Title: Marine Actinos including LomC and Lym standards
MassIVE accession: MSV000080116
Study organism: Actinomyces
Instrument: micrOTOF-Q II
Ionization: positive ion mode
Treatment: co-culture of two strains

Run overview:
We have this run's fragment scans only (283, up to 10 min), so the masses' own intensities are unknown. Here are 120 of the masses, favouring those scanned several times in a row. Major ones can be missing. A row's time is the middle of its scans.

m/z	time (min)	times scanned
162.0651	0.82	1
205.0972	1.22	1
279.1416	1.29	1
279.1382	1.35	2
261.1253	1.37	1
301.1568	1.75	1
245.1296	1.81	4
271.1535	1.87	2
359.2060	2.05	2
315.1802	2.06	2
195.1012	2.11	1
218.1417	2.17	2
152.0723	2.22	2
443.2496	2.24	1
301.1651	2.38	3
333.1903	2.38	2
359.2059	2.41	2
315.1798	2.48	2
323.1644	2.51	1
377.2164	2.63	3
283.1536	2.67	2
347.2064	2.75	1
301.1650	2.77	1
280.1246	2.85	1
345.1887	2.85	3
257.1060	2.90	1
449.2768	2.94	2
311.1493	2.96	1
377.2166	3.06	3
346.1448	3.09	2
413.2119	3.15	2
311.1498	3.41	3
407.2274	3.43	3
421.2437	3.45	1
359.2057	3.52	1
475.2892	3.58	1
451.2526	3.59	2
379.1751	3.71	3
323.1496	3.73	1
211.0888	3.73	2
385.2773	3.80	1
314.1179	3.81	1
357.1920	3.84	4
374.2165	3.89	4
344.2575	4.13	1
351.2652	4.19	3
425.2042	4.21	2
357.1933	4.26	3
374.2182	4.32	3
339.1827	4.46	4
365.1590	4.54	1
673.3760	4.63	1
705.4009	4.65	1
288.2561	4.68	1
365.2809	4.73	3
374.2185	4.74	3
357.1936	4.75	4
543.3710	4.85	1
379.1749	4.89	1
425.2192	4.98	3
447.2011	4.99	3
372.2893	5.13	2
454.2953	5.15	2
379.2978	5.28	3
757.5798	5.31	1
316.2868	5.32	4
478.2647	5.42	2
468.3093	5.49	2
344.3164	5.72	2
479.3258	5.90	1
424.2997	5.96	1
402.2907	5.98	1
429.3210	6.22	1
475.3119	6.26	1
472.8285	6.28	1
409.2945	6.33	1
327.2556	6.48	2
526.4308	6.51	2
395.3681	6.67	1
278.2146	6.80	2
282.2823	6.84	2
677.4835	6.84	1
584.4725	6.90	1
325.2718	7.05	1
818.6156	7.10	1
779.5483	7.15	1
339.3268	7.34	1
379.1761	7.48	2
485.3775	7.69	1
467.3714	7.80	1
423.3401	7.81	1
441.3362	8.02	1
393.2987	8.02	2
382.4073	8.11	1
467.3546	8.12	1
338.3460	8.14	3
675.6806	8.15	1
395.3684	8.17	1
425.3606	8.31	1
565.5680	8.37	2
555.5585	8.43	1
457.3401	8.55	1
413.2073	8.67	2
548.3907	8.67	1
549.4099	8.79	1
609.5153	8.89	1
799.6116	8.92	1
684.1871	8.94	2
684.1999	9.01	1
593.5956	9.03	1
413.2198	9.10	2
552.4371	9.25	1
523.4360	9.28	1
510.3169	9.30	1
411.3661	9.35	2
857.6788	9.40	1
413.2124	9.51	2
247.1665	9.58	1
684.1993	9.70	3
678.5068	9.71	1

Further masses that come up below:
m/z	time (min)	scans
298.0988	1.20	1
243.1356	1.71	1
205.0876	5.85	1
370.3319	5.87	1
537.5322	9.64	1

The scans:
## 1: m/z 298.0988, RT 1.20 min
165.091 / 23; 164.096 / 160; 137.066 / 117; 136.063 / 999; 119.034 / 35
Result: [M+H]+ of C11H15N5O3S: 5'-methylthioadenosine, CSCC1OC(n2cnc3c(N)ncnc32)C(O)C1O. Confidence 0.91. Class: 5'-deoxyribonucleosides.
Chance of each structure for C11H15N5O3S [M+H]+: 5'-methylthioadenosine, CSCC1OC(n2cnc3c(N)ncnc32)C(O)C1O: 0.91 | not listed: 0.09

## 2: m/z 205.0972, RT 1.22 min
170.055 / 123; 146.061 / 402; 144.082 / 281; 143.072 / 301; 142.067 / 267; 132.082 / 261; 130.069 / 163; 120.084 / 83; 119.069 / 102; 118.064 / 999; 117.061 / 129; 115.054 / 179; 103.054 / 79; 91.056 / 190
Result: Fragment formulas: 146.061 C9H8NO+, 144.082 C10H10N+, 142.067 C10H8N+, 132.082 C9H10N+, 118.064 C8H8N+, 115.054 C9H7+. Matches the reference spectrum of Tryptophan. Formula C11H12N2O2, ion [M+H]+, structure NC(Cc1c[nH]c2ccccc12)C(=O)O. Belongs to Organoheterocyclic compounds > Indoles and derivatives.

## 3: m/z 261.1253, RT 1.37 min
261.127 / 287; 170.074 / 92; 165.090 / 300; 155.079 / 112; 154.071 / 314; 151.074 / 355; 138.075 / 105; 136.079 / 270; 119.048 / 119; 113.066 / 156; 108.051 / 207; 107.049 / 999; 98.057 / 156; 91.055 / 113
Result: Assigned ions: 151.074 C9H11O2+, 107.049 C7H7O+. [M+H]+ of C14H16N2O3; a weak lead is cyclo(tyrosyl-prolyl), O=C1NC(Cc2ccc(O)cc2)C(=O)N2CCCC12 or something close to it. Confidence 0.56. Class: Carboxylic acids and derivatives.

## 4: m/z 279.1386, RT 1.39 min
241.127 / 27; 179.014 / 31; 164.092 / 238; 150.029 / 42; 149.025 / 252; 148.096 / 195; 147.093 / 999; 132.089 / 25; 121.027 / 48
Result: Assigned product ions: 164.092 C6H14NO4+, 147.093 C9H11N2+, 121.027 C7H5O2+. Likely alpha-ribazole, Cc1cc2ncn(C3OC(CO)C(O)C3O)c2cc1C (C14H18N2O4, [M+H]+). Confidence 0.78. Class: Nucleoside and nucleotide analogues.
Chance of each structure for C14H18N2O4 [M+H]+: alpha-ribazole, Cc1cc2ncn(C3OC(CO)C(O)C3O)c2cc1C: 0.78 | not listed: 0.22

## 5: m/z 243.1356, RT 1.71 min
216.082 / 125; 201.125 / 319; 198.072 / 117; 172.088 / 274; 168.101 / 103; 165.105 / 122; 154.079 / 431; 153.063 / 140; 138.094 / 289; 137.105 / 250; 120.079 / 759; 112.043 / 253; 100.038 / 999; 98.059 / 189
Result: Fragment formulas: 201.125 C9H17N2O3+, 168.101 C9H14NO2+, 100.038 C4H6NO2+, 98.059 C5H8NO+. Likely UNII-73HDP58ZFK, CC(=O)N(O)CCCCCN1C(=O)CCC1=O or a close isomer (C11H18N2O4, [M+H]+). Confidence 0.74.
Chance of each structure for C11H18N2O4 [M+H]+: UNII-73HDP58ZFK, CC(=O)N(O)CCCCCN1C(=O)CCC1=O: 0.45 | not listed: 0.55

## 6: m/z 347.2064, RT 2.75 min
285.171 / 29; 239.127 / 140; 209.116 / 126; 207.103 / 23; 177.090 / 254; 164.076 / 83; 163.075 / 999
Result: Tentatively COCNc1nc(N(COC)COC)nc(N(COC)COC)n1 (C13H26N6O5, [M+H]+). Confidence 0.69. Class: Triazines.
Chance of each structure for C13H26N6O5 [M+H]+: COCNc1nc(N(COC)COC)nc(N(COC)COC)n1: 0.69 | not listed: 0.31

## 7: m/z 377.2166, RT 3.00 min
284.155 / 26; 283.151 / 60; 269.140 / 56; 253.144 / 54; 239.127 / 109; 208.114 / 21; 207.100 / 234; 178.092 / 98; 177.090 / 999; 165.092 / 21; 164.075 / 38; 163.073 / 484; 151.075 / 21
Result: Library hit: N(CO)(COC)c1nc(N(COC)COC)nc(N(COC)COC)n1; C14H28N6O6; [M+H]+. No standard was run, so an isomer is possible.

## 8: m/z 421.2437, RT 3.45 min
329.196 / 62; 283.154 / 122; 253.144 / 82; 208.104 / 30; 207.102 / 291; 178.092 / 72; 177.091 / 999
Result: Assigned ions: 329.196 C13H25N6O4+, 207.102 C12H15O3+, 177.091 C11H13O2+. Likely COCOCN(COC)c1nc(N(COC)COC)nc(N(COC)COC)n1 (C16H32N6O7, [M+H]+). Confidence 0.75. Class: Organonitrogen compounds.
Chance of each structure for C16H32N6O7 [M+H]+: COCOCN(COC)c1nc(N(COC)COC)nc(N(COC)COC)n1: 0.75 | not listed: 0.25

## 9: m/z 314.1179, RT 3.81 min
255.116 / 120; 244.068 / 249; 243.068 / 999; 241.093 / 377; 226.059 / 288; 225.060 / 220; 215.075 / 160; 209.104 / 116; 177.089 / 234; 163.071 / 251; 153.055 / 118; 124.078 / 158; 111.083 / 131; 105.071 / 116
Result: [M+H]+ of C15H20ClNO4; a weak lead is Marizomib, CC12OC(=O)C1(C(O)C1C=CCCC1)NC(=O)C2CCCl or something close to it. Confidence 0.51. Class: Carboxylic acids and derivatives. A better scan would help confirm this.
Chance of each structure for C15H20ClNO4 [M+H]+: Marizomib, CC12OC(=O)C1(C(O)C1C=CCCC1)NC(=O)C2CCCl: 0.19 | O=C1NC2(C(O)C3C=CCCC3)CC(OC2=O)C1CCCl: 0.10 | CC12OC(=O)C13C(O)C1CCCCC1N3C(=O)C2CCCl: 0.05 | CC1(O)C(CCCl)C(=O)NC12C(=O)OC2C1C=CCCC1: 0.04 | not listed: 0.62

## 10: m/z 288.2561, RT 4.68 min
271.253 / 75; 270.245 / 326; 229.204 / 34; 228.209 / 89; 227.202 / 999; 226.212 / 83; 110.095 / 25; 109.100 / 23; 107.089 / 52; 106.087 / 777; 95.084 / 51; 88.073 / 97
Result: The precursor loses H2O (water) to 270.245. [M+H]+ of C16H33NO3. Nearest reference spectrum Lauryl diethanolamide, C(O)CN(CCO)C(=O)CCCCCCCCCCC; the fit is partial, so an isomer is as likely. Chain, branch and double-bond positions are not determined. (Lipids and lipid-like molecules / Fatty Acyls)

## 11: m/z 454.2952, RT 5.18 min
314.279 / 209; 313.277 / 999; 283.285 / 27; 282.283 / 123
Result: Fragments: 313.277 C19H37O3+, 282.283 C18H36NO+. lysophosphatidylethanolamine; LPE 16:0; C21H44NO7P; [M+H]+.

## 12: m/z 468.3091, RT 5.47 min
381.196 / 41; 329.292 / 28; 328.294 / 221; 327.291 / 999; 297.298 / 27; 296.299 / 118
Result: [M+H]+ of LPE 17:0, C22H46NO7P (rule-based lipid annotation). Branching and the place of the chain on the backbone are not determined.

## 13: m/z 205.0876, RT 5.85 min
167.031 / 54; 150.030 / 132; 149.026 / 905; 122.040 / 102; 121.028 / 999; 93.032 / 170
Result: Likely Monobutyl phthalate, CCCCOC(=O)c1ccccc1C(=O)O (C12H14O4, [M+H-H2O]+). Some main peaks are unassigned, so the spectrum may be mixed.

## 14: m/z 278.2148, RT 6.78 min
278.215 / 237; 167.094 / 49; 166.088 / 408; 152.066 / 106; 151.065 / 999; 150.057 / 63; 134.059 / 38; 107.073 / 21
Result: Peaks explained: 166.088 C9H12NO2+, 150.057 C8H8NO2+. [M+H]+ of C17H27NO2: 2-Ethylhexyl 4-(dimethylamino)benzoate, CCCCC(CC)COC(=O)c1ccc(N(C)C)cc1. Confidence 0.95. Class: Benzene and substituted derivatives.
Chance of each structure for C17H27NO2 [M+H]+: 2-Ethylhexyl 4-(dimethylamino)benzoate, CCCCC(CC)COC(=O)c1ccc(N(C)C)cc1: 0.95 | not listed: 0.05

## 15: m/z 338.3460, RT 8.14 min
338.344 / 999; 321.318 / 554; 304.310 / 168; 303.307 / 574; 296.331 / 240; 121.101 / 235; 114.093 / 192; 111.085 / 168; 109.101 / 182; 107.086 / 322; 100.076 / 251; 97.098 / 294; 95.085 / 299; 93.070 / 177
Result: Fragment formulas: 321.318 C22H41O+, 303.307 C22H39+, 107.086 C8H11+, 95.085 C7H11+. A weak lead: FA 22:1 amide, C22H43NO, [M+H]+. Confidence 0.62.

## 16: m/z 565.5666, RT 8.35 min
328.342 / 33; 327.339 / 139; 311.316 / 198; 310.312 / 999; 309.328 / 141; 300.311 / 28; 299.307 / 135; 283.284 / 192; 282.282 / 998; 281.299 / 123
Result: Fragment formulas: 327.339 C20H43N2O+, 310.312 C20H40NO+, 309.328 C20H41N2+, 299.307 C18H39N2O+, 282.282 C18H36NO+. Likely N-[2-(hexadecanoylamino)ethyl]octadecanamide, CCCCCCCCCCCCCCCCCC(=O)NCCNC(=O)CCCCCCCCCCCCCCC or a close isomer (C36H72N2O2, [M+H]+). Confidence 0.73. Class: Fatty Acyls.

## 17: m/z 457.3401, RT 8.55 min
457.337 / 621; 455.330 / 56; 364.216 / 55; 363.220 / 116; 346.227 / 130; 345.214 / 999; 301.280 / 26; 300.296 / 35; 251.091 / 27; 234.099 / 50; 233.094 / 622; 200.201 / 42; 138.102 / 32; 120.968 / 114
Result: [M+Na]+ of Tris(2-ethylhexyl)phosphate (C24H51O4P); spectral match. CCCCC(CC)COP(=O)(OCC(CC)CCCC)OCC(CC)CCCC

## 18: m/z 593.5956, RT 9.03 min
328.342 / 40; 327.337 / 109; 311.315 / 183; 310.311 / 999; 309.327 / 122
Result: Peaks explained: 327.337 C20H43N2O+, 310.311 C20H40NO+, 309.327 C20H41N2+. Likely CCCCCCCCCCCCCCCCCC(=O)NCCNC(=O)CCCCCCCCCCCCCCCCC or a close isomer (C38H76N2O2, [M+H]+). Confidence 0.75. Class: Fatty Acyls.

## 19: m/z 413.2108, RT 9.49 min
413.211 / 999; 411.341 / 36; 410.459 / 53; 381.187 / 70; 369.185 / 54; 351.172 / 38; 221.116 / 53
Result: Tentatively Hexa(methoxymethyl)melamine, COCN(COC)c1nc(N(COC)COC)nc(N(COC)COC)n1 (C15H30N6O6, [M+Na]+). Confidence 0.55.

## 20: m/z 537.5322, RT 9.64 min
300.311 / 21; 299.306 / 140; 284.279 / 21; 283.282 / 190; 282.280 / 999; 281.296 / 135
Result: Assigned ions: 299.306 C18H39N2O+, 282.280 C18H36NO+, 281.296 C18H37N2+. [M+H]+ of C34H68N2O2; a weak lead is N-[2-(hexadecanoylamino)ethyl]hexadecanamide, CCCCCCCCCCCCCCCC(=O)NCCNC(=O)CCCCCCCCCCCCCCC or something close to it. Confidence 0.68. Class: Fatty Acyls.

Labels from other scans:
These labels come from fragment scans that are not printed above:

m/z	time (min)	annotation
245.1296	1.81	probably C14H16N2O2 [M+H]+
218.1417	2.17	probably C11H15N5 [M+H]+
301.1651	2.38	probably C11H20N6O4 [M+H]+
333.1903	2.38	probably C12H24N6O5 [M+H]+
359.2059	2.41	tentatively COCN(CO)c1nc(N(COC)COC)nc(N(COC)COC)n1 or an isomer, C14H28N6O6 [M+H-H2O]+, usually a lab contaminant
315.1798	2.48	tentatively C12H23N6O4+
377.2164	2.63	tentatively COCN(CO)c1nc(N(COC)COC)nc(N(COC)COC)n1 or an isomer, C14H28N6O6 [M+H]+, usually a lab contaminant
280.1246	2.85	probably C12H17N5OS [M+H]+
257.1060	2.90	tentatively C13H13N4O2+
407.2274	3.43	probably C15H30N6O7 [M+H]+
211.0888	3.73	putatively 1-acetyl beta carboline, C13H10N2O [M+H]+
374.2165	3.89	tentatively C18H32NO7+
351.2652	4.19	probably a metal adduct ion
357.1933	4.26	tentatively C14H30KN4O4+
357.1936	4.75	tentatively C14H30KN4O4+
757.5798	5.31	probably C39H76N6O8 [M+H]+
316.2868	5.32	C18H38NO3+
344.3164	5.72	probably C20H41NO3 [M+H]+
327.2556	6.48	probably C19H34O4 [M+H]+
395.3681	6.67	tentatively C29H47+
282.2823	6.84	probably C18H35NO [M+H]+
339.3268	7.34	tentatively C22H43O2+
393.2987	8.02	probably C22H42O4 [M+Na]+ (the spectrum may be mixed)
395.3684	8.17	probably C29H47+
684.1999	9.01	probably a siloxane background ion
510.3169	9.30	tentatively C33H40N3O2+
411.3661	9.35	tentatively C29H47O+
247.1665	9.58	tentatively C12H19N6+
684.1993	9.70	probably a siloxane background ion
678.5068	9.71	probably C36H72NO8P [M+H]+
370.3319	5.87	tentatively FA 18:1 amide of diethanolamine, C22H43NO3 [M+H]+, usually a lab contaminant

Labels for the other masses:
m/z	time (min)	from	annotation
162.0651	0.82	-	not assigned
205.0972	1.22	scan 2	putatively Tryptophan, C11H12N2O2 [M+H]+
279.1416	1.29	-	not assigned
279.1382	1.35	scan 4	likely alpha-ribazole, C14H18N2O4 [M+H]+
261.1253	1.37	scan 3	tentatively cyclo(tyrosyl-prolyl) or an isomer, C14H16N2O3 [M+H]+
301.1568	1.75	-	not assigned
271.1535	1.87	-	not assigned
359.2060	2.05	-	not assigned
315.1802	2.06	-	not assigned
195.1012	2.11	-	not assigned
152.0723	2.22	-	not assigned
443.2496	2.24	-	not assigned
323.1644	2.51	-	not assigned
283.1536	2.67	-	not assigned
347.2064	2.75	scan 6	tentatively COCNc1nc(N(COC)COC)nc(N(COC)COC)n1, C13H26N6O5 [M+H]+, usually a lab contaminant
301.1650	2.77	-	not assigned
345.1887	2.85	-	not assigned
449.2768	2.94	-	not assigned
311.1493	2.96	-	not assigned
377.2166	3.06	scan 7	putatively COCN(CO)c1nc(N(COC)COC)nc(N(COC)COC)n1, C14H28N6O6 [M+H]+, usually a lab contaminant
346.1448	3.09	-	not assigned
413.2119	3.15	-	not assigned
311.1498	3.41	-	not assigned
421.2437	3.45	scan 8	likely COCOCN(COC)c1nc(N(COC)COC)nc(N(COC)COC)n1, C16H32N6O7 [M+H]+, usually a lab contaminant
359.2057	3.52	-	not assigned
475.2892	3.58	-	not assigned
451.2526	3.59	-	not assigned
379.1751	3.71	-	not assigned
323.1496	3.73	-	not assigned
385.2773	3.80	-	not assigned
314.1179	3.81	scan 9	tentatively Marizomib or an isomer, C15H20ClNO4 [M+H]+
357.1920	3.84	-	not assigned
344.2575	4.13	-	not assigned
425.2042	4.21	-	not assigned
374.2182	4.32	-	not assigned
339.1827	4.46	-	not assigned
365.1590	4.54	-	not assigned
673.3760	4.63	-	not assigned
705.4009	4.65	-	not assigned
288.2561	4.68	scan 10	tentatively Lauryl diethanolamide or an isomer, C16H33NO3 [M+H]+, usually a lab contaminant
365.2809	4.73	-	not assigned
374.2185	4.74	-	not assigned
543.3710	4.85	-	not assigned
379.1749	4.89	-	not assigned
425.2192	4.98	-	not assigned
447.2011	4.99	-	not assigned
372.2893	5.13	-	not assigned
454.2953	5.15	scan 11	LPE 16:0, C21H44NO7P [M+H]+
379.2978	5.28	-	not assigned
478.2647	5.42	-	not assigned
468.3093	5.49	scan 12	LPE 17:0, C22H46NO7P [M+H]+
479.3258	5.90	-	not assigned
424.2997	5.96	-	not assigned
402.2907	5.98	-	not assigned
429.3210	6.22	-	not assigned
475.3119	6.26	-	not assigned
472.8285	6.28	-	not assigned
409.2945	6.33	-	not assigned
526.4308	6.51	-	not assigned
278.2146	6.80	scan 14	2-Ethylhexyl 4-(dimethylamino)benzoate, C17H27NO2 [M+H]+
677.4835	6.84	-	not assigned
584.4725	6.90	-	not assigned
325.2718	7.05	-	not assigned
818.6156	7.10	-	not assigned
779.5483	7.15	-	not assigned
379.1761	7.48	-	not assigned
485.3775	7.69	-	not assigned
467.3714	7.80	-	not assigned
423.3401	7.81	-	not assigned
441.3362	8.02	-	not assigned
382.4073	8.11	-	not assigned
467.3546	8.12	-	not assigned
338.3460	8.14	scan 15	tentatively FA 22:1 amide, C22H43NO [M+H]+, usually a lab contaminant
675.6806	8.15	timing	probably [2M+H]+ of the molecule that gives 338.3460 (tentatively FA 22:1 amide), usually a lab contaminant
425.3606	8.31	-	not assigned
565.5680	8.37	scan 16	likely N-[2-(hexadecanoylamino)ethyl]octadecanamide or an isomer, C36H72N2O2 [M+H]+, usually a lab contaminant
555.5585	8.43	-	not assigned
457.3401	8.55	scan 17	putatively Tris(2-ethylhexyl)phosphate, C24H51O4P [M+Na]+, usually a lab contaminant
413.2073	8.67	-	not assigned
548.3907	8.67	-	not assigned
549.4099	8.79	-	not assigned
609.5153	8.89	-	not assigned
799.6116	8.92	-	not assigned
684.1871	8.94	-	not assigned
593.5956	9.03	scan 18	likely CCCCCCCCCCCCCCCCCC(=O)NCCNC(=O)CCCCCCCCCCCCCCCCC or an isomer, C38H76N2O2 [M+H]+, usually a lab contaminant
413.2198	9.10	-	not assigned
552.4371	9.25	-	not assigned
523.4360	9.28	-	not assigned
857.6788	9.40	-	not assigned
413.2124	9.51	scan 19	tentatively Hexa(methoxymethyl)melamine, C15H30N6O6 [M+Na]+, usually a lab contaminant
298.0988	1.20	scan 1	5'-methylthioadenosine, C11H15N5O3S [M+H]+
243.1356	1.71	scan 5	likely UNII-73HDP58ZFK or an isomer, C11H18N2O4 [M+H]+
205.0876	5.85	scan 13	likely Monobutyl phthalate, C12H14O4 [M+H-H2O]+ (the spectrum may be mixed), usually a lab contaminant
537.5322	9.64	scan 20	tentatively N-[2-(hexadecanoylamino)ethyl]hexadecanamide or an isomer, C34H68N2O2 [M+H]+, usually a lab contaminant

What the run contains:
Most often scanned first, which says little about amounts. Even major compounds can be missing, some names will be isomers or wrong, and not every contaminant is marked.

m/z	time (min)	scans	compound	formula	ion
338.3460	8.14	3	tentatively FA 22:1 amide, usually a lab contaminant	C22H43NO	[M+H]+
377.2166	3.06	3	putatively COCN(CO)c1nc(N(COC)COC)nc(N(COC)COC)n1, usually a lab contaminant	C14H28N6O6	[M+H]+
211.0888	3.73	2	putatively 1-acetyl beta carboline	C13H10N2O	[M+H]+
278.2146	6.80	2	2-Ethylhexyl 4-(dimethylamino)benzoate	C17H27NO2	[M+H]+
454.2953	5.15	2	LPE 16:0	C21H44NO7P	[M+H]+
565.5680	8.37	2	likely N-[2-(hexadecanoylamino)ethyl]octadecanamide or an isomer, usually a lab contaminant	C36H72N2O2	[M+H]+
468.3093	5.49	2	LPE 17:0	C22H46NO7P	[M+H]+
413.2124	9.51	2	tentatively Hexa(methoxymethyl)melamine, usually a lab contaminant	C15H30N6O6	[M+Na]+
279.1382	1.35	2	likely alpha-ribazole	C14H18N2O4	[M+H]+
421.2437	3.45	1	likely COCOCN(COC)c1nc(N(COC)COC)nc(N(COC)COC)n1, usually a lab contaminant	C16H32N6O7	[M+H]+
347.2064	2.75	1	tentatively COCNc1nc(N(COC)COC)nc(N(COC)COC)n1, usually a lab contaminant	C13H26N6O5	[M+H]+
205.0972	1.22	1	putatively Tryptophan	C11H12N2O2	[M+H]+
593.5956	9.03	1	likely CCCCCCCCCCCCCCCCCC(=O)NCCNC(=O)CCCCCCCCCCCCCCCCC or an isomer, usually a lab contaminant	C38H76N2O2	[M+H]+
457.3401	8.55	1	putatively Tris(2-ethylhexyl)phosphate, usually a lab contaminant	C24H51O4P	[M+Na]+
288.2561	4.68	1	tentatively Lauryl diethanolamide or an isomer, usually a lab contaminant	C16H33NO3	[M+H]+
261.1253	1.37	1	tentatively cyclo(tyrosyl-prolyl) or an isomer	C14H16N2O3	[M+H]+
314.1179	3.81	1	tentatively Marizomib or an isomer	C15H20ClNO4	[M+H]+
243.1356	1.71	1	likely UNII-73HDP58ZFK or an isomer	C11H18N2O4	[M+H]+
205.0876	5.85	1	likely Monobutyl phthalate (the spectrum may be mixed), usually a lab contaminant	C12H14O4	[M+H-H2O]+
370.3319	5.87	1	tentatively FA 18:1 amide of diethanolamine, usually a lab contaminant	C22H43NO3	[M+H]+
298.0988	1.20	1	5'-methylthioadenosine	C11H15N5O3S	[M+H]+
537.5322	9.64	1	tentatively N-[2-(hexadecanoylamino)ethyl]hexadecanamide or an isomer, usually a lab contaminant	C34H68N2O2	[M+H]+